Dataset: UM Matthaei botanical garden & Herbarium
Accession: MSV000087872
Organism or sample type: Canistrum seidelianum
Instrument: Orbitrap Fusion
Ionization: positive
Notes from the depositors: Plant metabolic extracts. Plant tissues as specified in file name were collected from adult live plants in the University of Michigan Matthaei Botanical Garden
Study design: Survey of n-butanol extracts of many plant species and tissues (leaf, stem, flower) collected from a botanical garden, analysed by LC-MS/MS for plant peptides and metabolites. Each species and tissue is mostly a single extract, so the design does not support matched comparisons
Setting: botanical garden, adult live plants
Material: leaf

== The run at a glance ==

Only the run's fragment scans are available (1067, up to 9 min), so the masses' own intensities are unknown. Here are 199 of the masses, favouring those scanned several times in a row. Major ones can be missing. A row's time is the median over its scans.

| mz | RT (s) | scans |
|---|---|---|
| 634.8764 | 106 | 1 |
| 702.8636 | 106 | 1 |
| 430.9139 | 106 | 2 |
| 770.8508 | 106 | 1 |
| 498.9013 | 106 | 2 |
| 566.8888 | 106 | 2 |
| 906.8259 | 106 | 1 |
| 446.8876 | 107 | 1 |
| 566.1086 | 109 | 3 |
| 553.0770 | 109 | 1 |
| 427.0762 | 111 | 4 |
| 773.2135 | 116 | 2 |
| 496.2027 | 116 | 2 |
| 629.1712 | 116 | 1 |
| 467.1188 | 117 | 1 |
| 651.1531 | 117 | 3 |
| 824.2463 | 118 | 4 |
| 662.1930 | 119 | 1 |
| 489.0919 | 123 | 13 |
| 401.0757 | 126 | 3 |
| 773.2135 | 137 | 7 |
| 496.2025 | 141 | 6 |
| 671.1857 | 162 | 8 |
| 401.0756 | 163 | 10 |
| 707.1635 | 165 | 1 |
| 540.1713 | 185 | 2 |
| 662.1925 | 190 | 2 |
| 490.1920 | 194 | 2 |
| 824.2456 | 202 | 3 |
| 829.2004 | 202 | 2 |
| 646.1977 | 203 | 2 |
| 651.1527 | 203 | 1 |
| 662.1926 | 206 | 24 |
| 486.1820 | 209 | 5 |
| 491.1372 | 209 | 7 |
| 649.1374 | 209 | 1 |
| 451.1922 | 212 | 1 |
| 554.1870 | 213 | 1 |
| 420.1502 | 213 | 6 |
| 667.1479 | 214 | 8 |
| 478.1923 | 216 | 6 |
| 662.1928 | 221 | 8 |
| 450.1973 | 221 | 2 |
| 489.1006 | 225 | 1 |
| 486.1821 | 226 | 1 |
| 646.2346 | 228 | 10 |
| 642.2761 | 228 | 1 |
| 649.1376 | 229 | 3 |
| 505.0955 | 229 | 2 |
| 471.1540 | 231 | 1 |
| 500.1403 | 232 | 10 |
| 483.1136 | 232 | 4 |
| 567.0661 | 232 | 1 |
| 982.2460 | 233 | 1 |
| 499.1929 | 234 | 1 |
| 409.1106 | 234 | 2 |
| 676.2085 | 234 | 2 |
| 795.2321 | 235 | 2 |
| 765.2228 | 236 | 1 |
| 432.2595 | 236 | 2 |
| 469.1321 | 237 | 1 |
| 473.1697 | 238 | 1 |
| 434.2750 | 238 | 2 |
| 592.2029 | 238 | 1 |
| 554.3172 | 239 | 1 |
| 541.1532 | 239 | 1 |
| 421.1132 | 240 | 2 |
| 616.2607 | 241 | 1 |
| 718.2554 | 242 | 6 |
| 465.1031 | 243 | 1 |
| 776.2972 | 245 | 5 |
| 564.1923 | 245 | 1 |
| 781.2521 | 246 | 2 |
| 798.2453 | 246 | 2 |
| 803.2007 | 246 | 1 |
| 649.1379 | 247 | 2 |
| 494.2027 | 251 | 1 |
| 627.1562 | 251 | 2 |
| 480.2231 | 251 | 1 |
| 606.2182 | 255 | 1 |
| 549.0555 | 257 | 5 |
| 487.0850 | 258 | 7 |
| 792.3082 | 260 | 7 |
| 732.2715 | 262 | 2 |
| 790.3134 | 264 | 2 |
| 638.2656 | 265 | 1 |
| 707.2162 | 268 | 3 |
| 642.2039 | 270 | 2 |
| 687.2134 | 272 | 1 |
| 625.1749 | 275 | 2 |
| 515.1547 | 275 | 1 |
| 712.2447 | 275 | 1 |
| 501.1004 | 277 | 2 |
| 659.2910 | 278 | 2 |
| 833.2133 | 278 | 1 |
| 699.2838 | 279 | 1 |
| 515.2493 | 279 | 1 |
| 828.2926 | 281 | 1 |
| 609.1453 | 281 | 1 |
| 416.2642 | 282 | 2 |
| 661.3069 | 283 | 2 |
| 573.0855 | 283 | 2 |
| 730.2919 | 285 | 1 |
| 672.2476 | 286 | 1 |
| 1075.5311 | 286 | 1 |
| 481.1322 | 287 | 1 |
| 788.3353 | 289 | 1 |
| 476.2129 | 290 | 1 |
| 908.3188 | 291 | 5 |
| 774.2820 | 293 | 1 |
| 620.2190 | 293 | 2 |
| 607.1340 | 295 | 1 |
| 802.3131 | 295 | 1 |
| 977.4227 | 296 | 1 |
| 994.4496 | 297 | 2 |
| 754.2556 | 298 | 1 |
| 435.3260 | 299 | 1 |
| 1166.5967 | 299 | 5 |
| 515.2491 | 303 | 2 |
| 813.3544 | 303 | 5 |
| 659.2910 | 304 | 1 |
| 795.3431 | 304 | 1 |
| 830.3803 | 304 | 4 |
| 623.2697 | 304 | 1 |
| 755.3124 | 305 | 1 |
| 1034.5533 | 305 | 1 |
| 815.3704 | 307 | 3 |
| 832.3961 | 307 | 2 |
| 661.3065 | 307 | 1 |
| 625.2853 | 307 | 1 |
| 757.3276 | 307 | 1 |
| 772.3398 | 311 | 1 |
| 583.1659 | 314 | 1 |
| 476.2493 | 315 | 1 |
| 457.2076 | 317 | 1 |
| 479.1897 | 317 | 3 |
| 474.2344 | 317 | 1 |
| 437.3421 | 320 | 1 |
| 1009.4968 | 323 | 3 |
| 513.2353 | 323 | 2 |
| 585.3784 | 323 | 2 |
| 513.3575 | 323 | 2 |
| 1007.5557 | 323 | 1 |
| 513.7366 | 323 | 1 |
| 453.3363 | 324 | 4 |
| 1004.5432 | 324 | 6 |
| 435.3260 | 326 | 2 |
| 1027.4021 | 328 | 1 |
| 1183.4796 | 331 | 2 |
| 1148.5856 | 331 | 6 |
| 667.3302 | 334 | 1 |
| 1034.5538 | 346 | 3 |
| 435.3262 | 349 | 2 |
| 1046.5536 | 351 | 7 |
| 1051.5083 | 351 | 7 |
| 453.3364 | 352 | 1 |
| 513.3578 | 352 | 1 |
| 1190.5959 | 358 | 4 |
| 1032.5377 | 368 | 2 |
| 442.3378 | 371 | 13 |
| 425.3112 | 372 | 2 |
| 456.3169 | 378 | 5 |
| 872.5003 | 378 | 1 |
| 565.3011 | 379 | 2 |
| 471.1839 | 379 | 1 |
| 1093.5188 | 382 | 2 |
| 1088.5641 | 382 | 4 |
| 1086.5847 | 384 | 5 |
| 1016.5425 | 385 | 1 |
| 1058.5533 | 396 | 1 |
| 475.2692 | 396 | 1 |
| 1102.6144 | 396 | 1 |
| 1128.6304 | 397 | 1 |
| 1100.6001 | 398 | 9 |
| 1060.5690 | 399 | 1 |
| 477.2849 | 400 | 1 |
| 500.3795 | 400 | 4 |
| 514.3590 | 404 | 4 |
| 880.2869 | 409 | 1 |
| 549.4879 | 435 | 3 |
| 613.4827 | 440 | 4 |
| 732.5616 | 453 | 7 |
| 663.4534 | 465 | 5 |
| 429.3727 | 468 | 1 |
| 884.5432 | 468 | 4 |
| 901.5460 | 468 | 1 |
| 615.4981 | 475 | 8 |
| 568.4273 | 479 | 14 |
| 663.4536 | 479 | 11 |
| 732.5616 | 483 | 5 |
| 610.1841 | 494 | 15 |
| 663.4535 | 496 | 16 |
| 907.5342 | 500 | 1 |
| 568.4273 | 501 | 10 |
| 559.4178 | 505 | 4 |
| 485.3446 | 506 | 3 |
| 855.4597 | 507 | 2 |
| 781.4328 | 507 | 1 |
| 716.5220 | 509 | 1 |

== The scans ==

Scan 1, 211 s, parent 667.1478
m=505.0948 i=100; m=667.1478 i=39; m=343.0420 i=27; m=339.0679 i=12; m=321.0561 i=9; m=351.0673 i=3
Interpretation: Ion C27H32NaO18+, likely [M+Na]+ of C27H32O18; structure open.
Fragment ions: 339.0679 C13H16NaO9+; 343.0420 C15H12NaO8+; 505.0948 C21H22NaO13+; 667.1478 precursor

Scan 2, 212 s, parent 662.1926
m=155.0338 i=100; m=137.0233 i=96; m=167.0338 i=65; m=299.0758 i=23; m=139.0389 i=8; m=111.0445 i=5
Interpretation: Ion C27H36NO18+, likely [M+NH4]+ of C27H32O18; structure open.
Fragment ions: 111.0445 C6H7O2+; 137.0233 C7H5O3+; 139.0389 C7H7O3+; 155.0338 C7H7O4+; 167.0338 C8H7O4+; 299.0758 C13H15O8+

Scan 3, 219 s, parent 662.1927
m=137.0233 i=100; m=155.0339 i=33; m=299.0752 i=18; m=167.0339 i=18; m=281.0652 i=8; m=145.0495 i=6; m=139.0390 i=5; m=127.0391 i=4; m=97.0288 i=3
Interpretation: Ion C27H36NO18+, likely [M+NH4]+ of C27H32O18; structure open.
Fragment ions: 127.0391 C6H7O3+; 137.0233 C7H5O3+; 139.0390 C7H7O3+; 145.0495 C6H9O4+; 155.0339 C7H7O4+; 167.0339 C8H7O4+; 281.0652 C13H13O7+; 299.0752 C13H15O8+

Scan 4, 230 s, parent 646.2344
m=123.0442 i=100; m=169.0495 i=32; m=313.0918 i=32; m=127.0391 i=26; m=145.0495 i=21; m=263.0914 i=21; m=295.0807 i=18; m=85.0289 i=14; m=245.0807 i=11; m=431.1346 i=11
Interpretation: Ion C28H40NO16+, likely [M+NH4]+ of C28H36O16; structure open.
Fragment ions: 85.0289 C4H5O2+; 123.0442 C7H7O2+; 127.0391 C6H7O3+; 145.0495 C6H9O4+; 169.0495 C8H9O4+; 245.0807 C14H13O4+; 263.0914 C14H15O5+; 295.0807 C14H15O7+; 313.0918 C14H17O8+

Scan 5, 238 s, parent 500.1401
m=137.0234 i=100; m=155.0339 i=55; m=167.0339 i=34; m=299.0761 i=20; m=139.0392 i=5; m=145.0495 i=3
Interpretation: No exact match. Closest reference: a known compound, COc1cc(C(=O)O)ccc1OC1OC(COC(=O)c2ccc(O)c(O)c2)C(O)C(O)C1O ([M+NH4]+ 484.1450), shifted by +15.9949 (+O). 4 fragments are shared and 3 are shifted. So [M+NH4]+ of C21H22O13. The scaffold is a hypothesis.
Fragment ions: 137.0234 C7H5O3+; 145.0495 C6H9O4+; 155.0339 C7H7O4+; 299.0761 C13H15O8+

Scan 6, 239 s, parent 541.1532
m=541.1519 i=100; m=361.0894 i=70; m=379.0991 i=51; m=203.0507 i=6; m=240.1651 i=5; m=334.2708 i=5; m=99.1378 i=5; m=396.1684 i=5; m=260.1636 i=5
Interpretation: Likely Sibiricose A5, COc1cc(C=CC(=O)OC2C(O)C(CO)OC2(CO)OC2OC(CO)C(O)C(O)C2O)ccc1O or a close isomer (C22H30O14, [M+Na]+).
Candidates for C22H30O14 [M+Na]+, with the chance of each: Sibiricose A5, COc1cc(C=CC(=O)OC2C(O)C(CO)OC2(CO)OC2OC(CO)C(O)C(O)C2O)ccc1O (0.07); COc1cc(C=CC(=O)OCC2OC(CO)(OC3OC(CO)C(O)C(O)C3O)C(O)C2O)ccc1O (0.04); none of these (0.89)
Fragment ions: 361.0894 C16H18NaO8+; 379.0991 C16H20NaO9+; 541.1519 precursor

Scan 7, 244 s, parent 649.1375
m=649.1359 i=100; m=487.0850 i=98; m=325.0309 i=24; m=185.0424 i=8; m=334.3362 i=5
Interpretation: Tentatively q-Gal-glu, O=c1c(OC2OC(CO)C(O)C(O)C2O)c(-c2ccc(O)c(O)c2)oc2cc(OC3OC(CO)C(O)C(O)C3O)cc(O)c12 or a related isomer (C27H30O17, [M+Na]+).
Fragment ions: 185.0424 C6H10NaO5+; 325.0309 C15H10NaO7+; 487.0850 C21H20NaO12+; 649.1359 precursor

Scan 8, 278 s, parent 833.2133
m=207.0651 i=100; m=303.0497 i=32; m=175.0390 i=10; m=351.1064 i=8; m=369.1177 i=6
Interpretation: Tentatively Quercetin 3-(6'''-sinapylglucosyl)(1->2)-galactoside, COc1cc(C=CC(=O)OCC2OC(OC3C(Oc4c(-c5ccc(O)c(O)c5)oc5cc(O)cc(O)c5c4=O)OC(CO)C(O)C3O)C(O)C(O)C2O)cc(OC)c1O or a related isomer (C38H40O21, [M+H]+).
Candidates for C38H40O21 [M+H]+, with the chance of each: Quercetin 3-(6'''-sinapylglucosyl)(1->2)-galactoside, COc1cc(C=CC(=O)OCC2OC(OC3C(Oc4c(-c5ccc(O)c(O)c5)oc5cc(O)cc(O)c5c4=O)OC(CO)C(O)C3O)C(O)C(O)C2O)cc(OC)c1O (0.22); COc1cc(C=CC(=O)OC2C(OC3C(Oc4c(-c5ccc(O)c(O)c5)oc5cc(O)cc(O)c5c4=O)OC(CO)C(O)C3O)OC(CO)C(O)C2O)cc(OC)c1O (in silico) (0.04); COc1cc(C=CC(=O)OCC2OC(Oc3c(-c4ccc(O)c(O)c4)oc4cc(O)cc(O)c4c3=O)C(OC3OC(CO)C(O)C(O)C3O)C(O)C2O)cc(OC)c1O (in silico) (0.04); none of these (0.70)
Fragment ions: 175.0390 C10H7O3+; 207.0651 C11H11O4+; 303.0497 C15H11O7+; 351.1064 C17H19O8+; 369.1177 C17H21O9+

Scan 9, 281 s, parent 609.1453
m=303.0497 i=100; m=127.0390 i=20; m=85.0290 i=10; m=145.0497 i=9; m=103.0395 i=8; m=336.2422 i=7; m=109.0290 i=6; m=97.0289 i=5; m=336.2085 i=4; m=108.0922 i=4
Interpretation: Tentatively CC(O)(CC(=O)O)CC(=O)OCC1OC(Oc2c(-c3ccc(O)c(O)c3)oc3cc(O)cc(O)c3c2=O)C(O)C(O)C1O or a related isomer (C27H28O16, [M+H]+).
Candidates for C27H28O16 [M+H]+, with the chance of each: CC(O)(CC(=O)O)CC(=O)OCC1OC(Oc2c(-c3ccc(O)c(O)c3)oc3cc(O)cc(O)c3c2=O)C(O)C(O)C1O (0.34); none of these (0.66)
Fragment ions: 85.0290 C4H5O2+; 97.0289 C5H5O2+; 103.0395 C4H7O3+; 109.0290 C6H5O2+; 127.0390 C6H7O3+; 145.0497 C6H9O4+; 303.0497 C15H11O7+

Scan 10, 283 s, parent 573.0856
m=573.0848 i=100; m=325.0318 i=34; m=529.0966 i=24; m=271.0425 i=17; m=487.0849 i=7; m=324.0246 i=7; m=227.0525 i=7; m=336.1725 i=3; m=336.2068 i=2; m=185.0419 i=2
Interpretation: Formula C24H22O15, ion [M+Na]+. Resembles Quercetin 3-O-malonylglucoside (O=C(O)CC(=O)OCC1OC(Oc2c(-c3ccc(O)c(O)c3)oc3cc(O)cc(O)c3c2=O)C(O)C(O)C1O) but not peak for peak; possibly an isomer.
Fragment ions: 185.0419 C6H10NaO5+; 227.0525 C8H12NaO6+; 271.0425 C9H12NaO8+; 324.0246 C15H9NaO7+•; 325.0318 C15H10NaO7+; 487.0849 C21H20NaO12+ (loss of C3H2O3); 529.0966 C23H22NaO13+ (loss of CO2); 573.0848 precursor

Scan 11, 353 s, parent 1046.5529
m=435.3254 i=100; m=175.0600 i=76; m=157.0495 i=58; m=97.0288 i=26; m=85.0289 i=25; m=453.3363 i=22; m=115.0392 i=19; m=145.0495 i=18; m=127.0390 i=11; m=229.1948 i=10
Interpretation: Ion C51H84NO21+, likely [M+NH4]+ of C51H80O21; structure open.
Fragment ions: 85.0289 C4H5O2+; 97.0288 C5H5O2+; 115.0392 C5H7O3+; 127.0390 C6H7O3+; 145.0495 C6H9O4+; 157.0495 C7H9O4+; 175.0600 C7H11O5+; 229.1948 C17H25+; 435.3254 C30H43O2+; 453.3363 C30H45O3+

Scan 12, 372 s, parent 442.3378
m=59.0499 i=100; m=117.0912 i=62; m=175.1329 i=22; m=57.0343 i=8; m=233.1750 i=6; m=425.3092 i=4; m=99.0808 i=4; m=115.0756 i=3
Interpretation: Likely PPG (7), CC(O)COC(C)COC(C)COC(C)COC(C)COC(C)COC(C)CO (C21H44O8, [M+NH4]+).
Candidates for C21H44O8 [M+NH4]+, with the chance of each: PPG (7), CC(O)COC(C)COC(C)COC(C)COC(C)COC(C)COC(C)CO (0.86); CC(O)COCC(C)OCC(C)OCC(C)OCC(C)OCC(C)OCC(C)O (0.03); none of these (0.11)
Fragment ions: 57.0343 C3H5O+; 59.0499 C3H7O+; 117.0912 C6H13O2+; 175.1329 C9H19O3+; 233.1750 C12H25O4+

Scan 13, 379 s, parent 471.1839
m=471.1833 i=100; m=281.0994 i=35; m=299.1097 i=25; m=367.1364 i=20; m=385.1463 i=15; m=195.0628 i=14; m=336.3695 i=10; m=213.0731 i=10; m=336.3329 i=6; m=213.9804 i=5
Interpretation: Likely CC(O)CC(=O)OC(C)CC(=O)OC(C)CC(=O)OC(C)CC(=O)OC(C)CC(=O)O (C20H32O11, [M+Na]+).
Candidates for C20H32O11 [M+Na]+, with the chance of each: CC(O)CC(=O)OC(C)CC(=O)OC(C)CC(=O)OC(C)CC(=O)OC(C)CC(=O)O (0.76); none of these (0.24)
Fragment ions: 195.0628 C8H12NaO4+; 213.0731 C8H14NaO5+; 281.0994 C12H18NaO6+; 299.1097 C12H20NaO7+; 367.1364 C16H24NaO8+; 385.1463 C16H26NaO9+ (loss of C4H6O2); 471.1833 precursor

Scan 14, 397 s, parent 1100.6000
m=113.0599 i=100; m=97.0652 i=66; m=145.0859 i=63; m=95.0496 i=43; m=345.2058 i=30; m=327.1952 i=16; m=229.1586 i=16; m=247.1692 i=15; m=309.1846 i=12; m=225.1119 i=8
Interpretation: Ion C55H90NO21+, likely [M+NH4]+ of C55H86O21; structure open.
Candidates for C55H86O21 [M+NH4]+, with the chance of each: COC1CC(OC2CC3=CCC4C(=O)C(C)(c5ccoc5C)CCC4C3(C)CC2O)OC(C)C1OC1CC(OC)C(OC2CC(OC)C(OC3CC(OC)C(OC4OC(CO)C(O)C(O)C4O)C(C)O3)C(C)O2)C(C)O1 (in silico) (0.16); COC1=C(OC2CC(OC)C(OC3CC(OC)C(OC4OC(C)C(OC5OC(CO)C(O)C(O)C5O)C(OC)C4O)C(C)O3)C(C)O2)C(C)OC(C2CCC3(C)C(=CCC4C3CCC3(C)C5C6COC5(C)OC43O6)C2)C1 (0.12); none of these (0.72)
Fragment ions: 95.0496 C6H7O+; 97.0652 C6H9O+; 113.0599 C6H9O2+; 145.0859 C7H13O3+; 225.1119 C12H17O4+; 229.1586 C16H21O+; 247.1692 C16H23O2+; 309.1846 C21H25O2+; 327.1952 C21H27O3+; 345.2058 C21H29O4+

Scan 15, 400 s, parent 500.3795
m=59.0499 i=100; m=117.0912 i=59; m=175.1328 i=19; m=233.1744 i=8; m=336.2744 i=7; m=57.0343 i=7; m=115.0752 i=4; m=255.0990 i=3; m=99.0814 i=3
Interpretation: Likely PPG (8), CC(O)COC(C)COC(C)COC(C)COC(C)COC(C)COC(C)COC(C)CO (C24H50O9, [M+NH4]+).
Candidates for C24H50O9 [M+NH4]+, with the chance of each: PPG (8), CC(O)COC(C)COC(C)COC(C)COC(C)COC(C)COC(C)COC(C)CO (0.72); CC(O)COC(C)COC(C)COC(C)COCC(C)OCC(C)OCC(C)OCC(C)O (0.06); none of these (0.22)
Fragment ions: 57.0343 C3H5O+; 59.0499 C3H7O+; 115.0752 C6H11O2+; 117.0912 C6H13O2+; 175.1328 C9H19O3+; 233.1744 C12H25O4+; 336.2744 C17H38NO5+

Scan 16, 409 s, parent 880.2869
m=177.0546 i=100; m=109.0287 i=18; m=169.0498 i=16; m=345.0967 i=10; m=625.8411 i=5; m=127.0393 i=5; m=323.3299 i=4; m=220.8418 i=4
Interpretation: Tentatively COc1cc(C=CC(=O)OCC2OC(COC(C)=O)(OC3OC(COC(C)=O)C(O)C(OC(C)=O)C3OC(C)=O)C(OC(=O)C=Cc3ccc(O)c(OC)c3)C2O)ccc1O or a related isomer (C40H46O21, [M+NH4]+).
Fragment ions: 109.0287 C6H5O2+; 127.0393 C6H7O3+; 169.0498 C8H9O4+; 177.0546 C10H9O3+; 345.0967 C18H17O7+

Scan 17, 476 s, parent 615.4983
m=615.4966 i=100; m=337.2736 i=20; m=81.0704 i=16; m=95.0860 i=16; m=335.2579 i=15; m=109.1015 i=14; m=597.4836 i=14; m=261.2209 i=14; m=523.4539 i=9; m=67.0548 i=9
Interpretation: Ion C39H67O5+, likely [M+H]+ of C39H66O5; structure open.
Fragment ions: 67.0548 C5H7+; 81.0704 C6H9+; 95.0860 C7H11+; 109.1015 C8H13+; 261.2209 C18H29O+; 335.2579 C21H35O3+; 337.2736 C21H37O3+; 523.4539 C36H59O2+ (loss of C3H8O3); 615.4966 precursor

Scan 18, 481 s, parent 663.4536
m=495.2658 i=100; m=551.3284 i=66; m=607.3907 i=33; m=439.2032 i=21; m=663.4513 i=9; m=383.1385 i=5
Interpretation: [M+H]+, C42H63O4P, CC(C)(C)c1ccc(OP(=O)(Oc2ccc(C(C)(C)C)cc2C(C)(C)C)Oc2ccc(C(C)(C)C)cc2C(C)(C)C)c(C(C)(C)C)c1, Tris(2,4-di-tert-butylphenyl)phosphate [level 2].
Fragment ions: 439.2032 C26H32O4P+; 495.2658 C30H40O4P+; 551.3284 C34H48O4P+; 607.3907 C38H56O4P+ (loss of C4H8); 663.4513 precursor

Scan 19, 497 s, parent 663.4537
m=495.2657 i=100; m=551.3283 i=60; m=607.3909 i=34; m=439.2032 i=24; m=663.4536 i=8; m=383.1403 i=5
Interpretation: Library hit: Tris(2,4-di-tert-butylphenyl)phosphate; C42H63O4P; [M+H]+; CC(C)(C)c1ccc(OP(=O)(Oc2ccc(C(C)(C)C)cc2C(C)(C)C)Oc2ccc(C(C)(C)C)cc2C(C)(C)C)c(C(C)(C)C)c1.
Fragment ions: 383.1403 C22H24O4P+; 439.2032 C26H32O4P+; 495.2657 C30H40O4P+; 551.3283 C34H48O4P+; 607.3909 C38H56O4P+ (loss of C4H8); 663.4536 precursor

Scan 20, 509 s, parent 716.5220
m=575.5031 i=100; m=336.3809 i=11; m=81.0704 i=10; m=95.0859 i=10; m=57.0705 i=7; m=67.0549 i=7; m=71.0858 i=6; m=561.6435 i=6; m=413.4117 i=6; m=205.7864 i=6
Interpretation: phosphatidylethanolamine; PE 34:2; C39H74NO8P; [M+H]+.
Fragment ions: 57.0705 C4H9+; 67.0549 C5H7+; 71.0858 C5H11+; 81.0704 C6H9+; 95.0859 C7H11+; 575.5031 C37H67O4+

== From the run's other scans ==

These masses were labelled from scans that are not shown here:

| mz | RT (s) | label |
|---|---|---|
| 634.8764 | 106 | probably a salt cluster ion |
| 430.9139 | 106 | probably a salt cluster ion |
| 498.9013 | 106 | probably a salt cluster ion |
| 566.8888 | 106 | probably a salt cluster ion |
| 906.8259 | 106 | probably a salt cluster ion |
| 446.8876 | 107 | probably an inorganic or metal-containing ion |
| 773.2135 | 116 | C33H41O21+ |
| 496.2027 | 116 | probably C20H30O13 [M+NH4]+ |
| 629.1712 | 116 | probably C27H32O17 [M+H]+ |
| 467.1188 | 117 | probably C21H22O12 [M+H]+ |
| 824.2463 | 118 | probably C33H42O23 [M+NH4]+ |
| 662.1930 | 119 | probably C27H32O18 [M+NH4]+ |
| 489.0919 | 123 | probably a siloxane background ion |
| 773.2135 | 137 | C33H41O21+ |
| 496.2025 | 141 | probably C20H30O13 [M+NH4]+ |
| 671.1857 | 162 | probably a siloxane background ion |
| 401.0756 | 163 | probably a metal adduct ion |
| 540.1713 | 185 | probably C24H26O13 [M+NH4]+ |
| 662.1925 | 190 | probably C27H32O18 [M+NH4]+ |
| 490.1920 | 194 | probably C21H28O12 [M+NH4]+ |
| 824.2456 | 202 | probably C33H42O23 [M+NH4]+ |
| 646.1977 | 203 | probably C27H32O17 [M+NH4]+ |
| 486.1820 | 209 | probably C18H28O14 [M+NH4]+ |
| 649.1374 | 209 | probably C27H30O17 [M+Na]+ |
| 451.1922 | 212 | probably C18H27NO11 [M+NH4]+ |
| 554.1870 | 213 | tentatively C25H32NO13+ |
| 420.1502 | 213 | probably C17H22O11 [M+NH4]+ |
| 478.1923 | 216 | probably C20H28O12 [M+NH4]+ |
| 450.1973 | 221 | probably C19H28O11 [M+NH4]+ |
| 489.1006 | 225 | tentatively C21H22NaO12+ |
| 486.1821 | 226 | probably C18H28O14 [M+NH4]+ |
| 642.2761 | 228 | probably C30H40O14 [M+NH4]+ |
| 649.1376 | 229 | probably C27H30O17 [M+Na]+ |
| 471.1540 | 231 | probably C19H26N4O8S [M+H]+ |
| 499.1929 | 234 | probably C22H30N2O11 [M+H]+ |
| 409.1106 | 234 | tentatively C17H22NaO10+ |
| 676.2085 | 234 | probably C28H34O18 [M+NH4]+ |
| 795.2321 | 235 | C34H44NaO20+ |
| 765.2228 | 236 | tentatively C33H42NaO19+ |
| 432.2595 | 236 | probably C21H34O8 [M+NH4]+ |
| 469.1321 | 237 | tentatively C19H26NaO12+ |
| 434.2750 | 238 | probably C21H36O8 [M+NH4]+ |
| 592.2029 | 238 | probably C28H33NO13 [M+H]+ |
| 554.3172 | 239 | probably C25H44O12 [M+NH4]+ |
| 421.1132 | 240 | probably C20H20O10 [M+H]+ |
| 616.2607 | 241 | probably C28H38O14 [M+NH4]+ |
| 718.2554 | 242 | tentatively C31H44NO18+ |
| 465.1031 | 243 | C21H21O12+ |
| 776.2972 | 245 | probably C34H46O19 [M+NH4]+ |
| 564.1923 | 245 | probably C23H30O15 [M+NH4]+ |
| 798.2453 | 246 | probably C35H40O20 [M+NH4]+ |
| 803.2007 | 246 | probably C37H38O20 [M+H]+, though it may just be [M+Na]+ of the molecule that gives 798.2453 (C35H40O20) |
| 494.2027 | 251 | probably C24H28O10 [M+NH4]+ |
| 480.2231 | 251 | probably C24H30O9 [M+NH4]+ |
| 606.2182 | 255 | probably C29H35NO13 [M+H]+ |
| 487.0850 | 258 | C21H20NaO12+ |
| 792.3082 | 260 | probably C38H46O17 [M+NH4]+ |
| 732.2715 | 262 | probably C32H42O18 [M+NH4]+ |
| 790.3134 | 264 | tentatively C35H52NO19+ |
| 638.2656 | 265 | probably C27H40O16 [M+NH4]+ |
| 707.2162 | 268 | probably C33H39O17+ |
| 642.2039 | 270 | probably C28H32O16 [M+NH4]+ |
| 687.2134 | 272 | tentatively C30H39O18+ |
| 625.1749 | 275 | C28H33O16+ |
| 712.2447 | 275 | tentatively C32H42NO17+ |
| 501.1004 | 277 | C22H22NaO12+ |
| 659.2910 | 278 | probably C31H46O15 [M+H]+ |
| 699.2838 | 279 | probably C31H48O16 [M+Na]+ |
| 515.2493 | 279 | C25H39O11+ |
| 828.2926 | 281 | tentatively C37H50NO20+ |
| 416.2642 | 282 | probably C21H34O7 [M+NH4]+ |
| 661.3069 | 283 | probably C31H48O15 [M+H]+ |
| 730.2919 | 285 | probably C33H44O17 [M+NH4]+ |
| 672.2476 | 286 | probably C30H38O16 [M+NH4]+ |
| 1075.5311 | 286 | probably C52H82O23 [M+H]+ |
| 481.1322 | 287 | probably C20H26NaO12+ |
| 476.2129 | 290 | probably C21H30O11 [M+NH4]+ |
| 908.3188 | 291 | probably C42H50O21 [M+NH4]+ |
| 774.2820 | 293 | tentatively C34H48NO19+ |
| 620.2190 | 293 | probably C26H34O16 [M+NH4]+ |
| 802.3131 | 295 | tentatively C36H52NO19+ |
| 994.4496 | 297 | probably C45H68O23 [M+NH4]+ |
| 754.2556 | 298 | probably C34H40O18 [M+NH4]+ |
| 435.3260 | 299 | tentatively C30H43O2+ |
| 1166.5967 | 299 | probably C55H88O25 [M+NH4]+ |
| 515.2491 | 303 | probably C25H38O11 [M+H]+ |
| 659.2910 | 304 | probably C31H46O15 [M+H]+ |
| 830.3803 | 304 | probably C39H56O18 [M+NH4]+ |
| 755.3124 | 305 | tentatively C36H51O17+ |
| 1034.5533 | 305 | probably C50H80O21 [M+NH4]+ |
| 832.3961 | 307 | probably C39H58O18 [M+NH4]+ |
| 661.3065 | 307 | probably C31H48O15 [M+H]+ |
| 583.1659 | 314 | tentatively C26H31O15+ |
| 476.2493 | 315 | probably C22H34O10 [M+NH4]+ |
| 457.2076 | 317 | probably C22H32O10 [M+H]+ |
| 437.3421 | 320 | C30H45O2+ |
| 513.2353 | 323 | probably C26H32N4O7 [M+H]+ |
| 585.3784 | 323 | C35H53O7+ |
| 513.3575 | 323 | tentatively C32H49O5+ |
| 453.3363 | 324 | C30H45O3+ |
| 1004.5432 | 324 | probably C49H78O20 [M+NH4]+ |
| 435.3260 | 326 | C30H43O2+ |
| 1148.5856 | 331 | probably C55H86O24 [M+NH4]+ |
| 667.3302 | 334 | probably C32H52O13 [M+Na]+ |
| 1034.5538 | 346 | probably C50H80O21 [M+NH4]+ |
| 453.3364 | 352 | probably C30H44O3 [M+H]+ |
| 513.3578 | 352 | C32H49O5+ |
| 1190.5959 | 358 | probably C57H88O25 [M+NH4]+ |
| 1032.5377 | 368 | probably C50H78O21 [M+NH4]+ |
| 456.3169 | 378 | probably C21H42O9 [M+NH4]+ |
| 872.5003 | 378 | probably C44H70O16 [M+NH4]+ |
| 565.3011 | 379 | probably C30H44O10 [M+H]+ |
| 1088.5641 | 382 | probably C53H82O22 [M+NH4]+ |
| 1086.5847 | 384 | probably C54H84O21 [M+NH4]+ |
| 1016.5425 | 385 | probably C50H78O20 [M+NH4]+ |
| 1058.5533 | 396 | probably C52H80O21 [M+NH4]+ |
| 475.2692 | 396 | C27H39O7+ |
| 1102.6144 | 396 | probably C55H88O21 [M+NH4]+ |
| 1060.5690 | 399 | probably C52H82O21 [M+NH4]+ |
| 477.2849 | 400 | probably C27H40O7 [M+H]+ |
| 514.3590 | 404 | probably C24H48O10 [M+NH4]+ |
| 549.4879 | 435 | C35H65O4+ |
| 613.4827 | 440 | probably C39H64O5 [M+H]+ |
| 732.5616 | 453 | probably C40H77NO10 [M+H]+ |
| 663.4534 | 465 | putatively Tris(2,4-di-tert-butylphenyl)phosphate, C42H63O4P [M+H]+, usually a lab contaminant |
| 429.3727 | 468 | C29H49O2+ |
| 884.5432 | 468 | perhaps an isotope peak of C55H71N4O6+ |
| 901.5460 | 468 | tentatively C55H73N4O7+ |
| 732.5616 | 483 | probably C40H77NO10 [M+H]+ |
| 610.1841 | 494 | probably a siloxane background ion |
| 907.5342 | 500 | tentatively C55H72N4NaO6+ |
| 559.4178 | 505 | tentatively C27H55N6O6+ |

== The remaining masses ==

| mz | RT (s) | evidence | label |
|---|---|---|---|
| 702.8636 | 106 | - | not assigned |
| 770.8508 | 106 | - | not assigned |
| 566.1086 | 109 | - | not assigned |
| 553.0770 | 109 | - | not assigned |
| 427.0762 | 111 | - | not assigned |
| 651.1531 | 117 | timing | probably [M+Na]+ of the molecule that gives 629.1712 (C27H32O17) |
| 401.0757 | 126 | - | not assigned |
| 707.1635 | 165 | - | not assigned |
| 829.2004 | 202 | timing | probably [M+Na]+ of the molecule that gives 824.2456 (C33H42O23) |
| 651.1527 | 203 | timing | probably [M+Na]+ of the molecule that gives 646.1977 (C27H32O17) |
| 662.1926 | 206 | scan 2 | probably C27H32O18 [M+NH4]+ |
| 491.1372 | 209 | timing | probably [M+Na]+ of the molecule that gives 486.1820 (C18H28O14) |
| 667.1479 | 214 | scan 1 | probably C27H32O18 [M+Na]+ |
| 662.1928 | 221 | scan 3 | probably C27H32O18 [M+NH4]+ |
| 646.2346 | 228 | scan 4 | probably C28H36O16 [M+NH4]+ |
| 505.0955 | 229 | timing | probably [M+Na]+ of the molecule that gives 500.1403 (C21H22O13) |
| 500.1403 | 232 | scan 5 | probably C21H22O13 [M+NH4]+ |
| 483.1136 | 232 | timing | probably [M+H]+ of the molecule that gives 500.1403 (C21H22O13) |
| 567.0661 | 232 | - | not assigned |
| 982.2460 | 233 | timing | probably [2M+NH4]+ of the molecule that gives 500.1403 (C21H22O13) |
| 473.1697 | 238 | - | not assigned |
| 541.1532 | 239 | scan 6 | likely Sibiricose A5 or an isomer, C22H30O14 [M+Na]+ |
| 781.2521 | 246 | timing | probably [M+Na]+ of the molecule that gives 776.2972 (C34H46O19) |
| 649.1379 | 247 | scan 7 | tentatively q-Gal-glu or an isomer, C27H30O17 [M+Na]+ |
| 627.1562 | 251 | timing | probably [M+H]+ of the molecule that gives 649.1379 (tentatively q-Gal-glu or an isomer) |
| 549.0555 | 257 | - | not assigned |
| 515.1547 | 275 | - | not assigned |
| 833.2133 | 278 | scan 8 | tentatively Quercetin 3-(6'''-sinapylglucosyl)(1->2)-galactoside or an isomer, C38H40O21 [M+H]+ |
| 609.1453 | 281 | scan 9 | tentatively CC(O)(CC(=O)O)CC(=O)OCC1OC(Oc2c(-c3ccc(O)c(O)c3)oc3cc(O)cc(O)c3c2=O)C(O)C(O)C1O or an isomer, C27H28O16 [M+H]+ |
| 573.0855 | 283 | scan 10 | tentatively Quercetin 3-O-malonylglucoside or an isomer, C24H22O15 [M+Na]+ |
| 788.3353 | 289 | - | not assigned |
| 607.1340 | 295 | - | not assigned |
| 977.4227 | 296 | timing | probably [M+H]+ of the molecule that gives 994.4496 (C45H68O23) |
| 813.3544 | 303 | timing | probably [M+H]+ of the molecule that gives 830.3803 (C39H56O18) |
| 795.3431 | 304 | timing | probably [M+H-H2O]+ of the molecule that gives 830.3803 (C39H56O18) |
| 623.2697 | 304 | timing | probably [M+H-2H2O]+ of the molecule that gives 659.2910 (C31H46O15) |
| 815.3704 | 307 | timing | probably [M+H]+ of the molecule that gives 832.3961 (C39H58O18) |
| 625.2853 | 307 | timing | probably [M+H-2H2O]+ of the molecule that gives 661.3065 (C31H48O15) |
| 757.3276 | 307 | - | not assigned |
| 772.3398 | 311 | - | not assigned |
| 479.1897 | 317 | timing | probably [M+Na]+ of the molecule that gives 457.2076 (C22H32O10) |
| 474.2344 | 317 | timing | probably [M+NH4]+ of the molecule that gives 457.2076 (C22H32O10) |
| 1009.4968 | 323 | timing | probably [M+Na]+ of the molecule that gives 1004.5432 (C49H78O20) |
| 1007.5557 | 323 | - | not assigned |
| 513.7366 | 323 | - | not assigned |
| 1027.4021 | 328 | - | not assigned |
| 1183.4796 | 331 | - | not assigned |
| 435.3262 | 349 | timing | probably [M+H-H2O]+ of the molecule that gives 453.3364 (C30H44O3) |
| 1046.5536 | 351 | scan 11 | probably C51H80O21 [M+NH4]+ |
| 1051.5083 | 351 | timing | probably [M+Na]+ of the molecule that gives 1046.5536 (C51H80O21) |
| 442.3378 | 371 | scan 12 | likely PPG (7), C21H44O8 [M+NH4]+, usually a lab contaminant |
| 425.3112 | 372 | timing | probably [M+H]+ of the molecule that gives 442.3378 (likely PPG (7)), usually a lab contaminant |
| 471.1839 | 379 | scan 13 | likely CC(O)CC(=O)OC(C)CC(=O)OC(C)CC(=O)OC(C)CC(=O)OC(C)CC(=O)O, C20H32O11 [M+Na]+ |
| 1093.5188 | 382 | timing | probably [M+Na]+ of the molecule that gives 1088.5641 (C53H82O22) |
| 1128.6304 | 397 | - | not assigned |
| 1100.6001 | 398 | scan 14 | probably C55H86O21 [M+NH4]+ |
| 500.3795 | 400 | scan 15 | likely PPG (8), C24H50O9 [M+NH4]+, usually a lab contaminant |
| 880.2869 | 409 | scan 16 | tentatively COc1cc(C=CC(=O)OCC2OC(COC(C)=O)(OC3OC(COC(C)=O)C(O)C(OC(C)=O)C3OC(C)=O)C(OC(=O)C=Cc3ccc(O)c(OC)c3)C2O)ccc1O or an isomer, C40H46O21 [M+NH4]+ |
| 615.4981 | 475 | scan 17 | probably C39H66O5 [M+H]+ |
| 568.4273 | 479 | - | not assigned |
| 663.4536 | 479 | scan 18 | putatively Tris(2,4-di-tert-butylphenyl)phosphate, C42H63O4P [M+H]+, usually a lab contaminant |
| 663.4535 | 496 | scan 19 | putatively Tris(2,4-di-tert-butylphenyl)phosphate, C42H63O4P [M+H]+, usually a lab contaminant |
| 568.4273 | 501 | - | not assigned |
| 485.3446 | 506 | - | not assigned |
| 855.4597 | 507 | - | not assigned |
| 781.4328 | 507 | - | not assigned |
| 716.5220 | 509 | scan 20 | PE 34:2, C39H74NO8P [M+H]+ |

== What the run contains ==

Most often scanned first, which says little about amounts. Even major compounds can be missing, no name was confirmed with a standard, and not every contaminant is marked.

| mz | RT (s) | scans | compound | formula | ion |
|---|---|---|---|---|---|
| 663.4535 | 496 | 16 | putatively Tris(2,4-di-tert-butylphenyl)phosphate, usually a lab contaminant | C42H63O4P | [M+H]+ |
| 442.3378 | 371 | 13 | likely PPG (7), usually a lab contaminant | C21H44O8 | [M+NH4]+ |
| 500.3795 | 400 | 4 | likely PPG (8), usually a lab contaminant | C24H50O9 | [M+NH4]+ |
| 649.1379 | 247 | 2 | tentatively q-Gal-glu or an isomer | C27H30O17 | [M+Na]+ |
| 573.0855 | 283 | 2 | tentatively Quercetin 3-O-malonylglucoside or an isomer | C24H22O15 | [M+Na]+ |
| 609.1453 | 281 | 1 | tentatively CC(O)(CC(=O)O)CC(=O)OCC1OC(Oc2c(-c3ccc(O)c(O)c3)oc3cc(O)cc(O)c3c2=O)C(O)C(O)C1O or an isomer | C27H28O16 | [M+H]+ |
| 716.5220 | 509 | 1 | PE 34:2 | C39H74NO8P | [M+H]+ |
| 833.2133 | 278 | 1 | tentatively Quercetin 3-(6'''-sinapylglucosyl)(1->2)-galactoside or an isomer | C38H40O21 | [M+H]+ |
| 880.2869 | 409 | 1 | tentatively COc1cc(C=CC(=O)OCC2OC(COC(C)=O)(OC3OC(COC(C)=O)C(O)C(OC(C)=O)C3OC(C)=O)C(OC(=O)C=Cc3ccc(O)c(OC)c3)C2O)ccc1O or an isomer | C40H46O21 | [M+NH4]+ |
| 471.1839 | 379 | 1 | likely CC(O)CC(=O)OC(C)CC(=O)OC(C)CC(=O)OC(C)CC(=O)OC(C)CC(=O)O | C20H32O11 | [M+Na]+ |
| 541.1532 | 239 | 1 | likely Sibiricose A5 or an isomer | C22H30O14 | [M+Na]+ |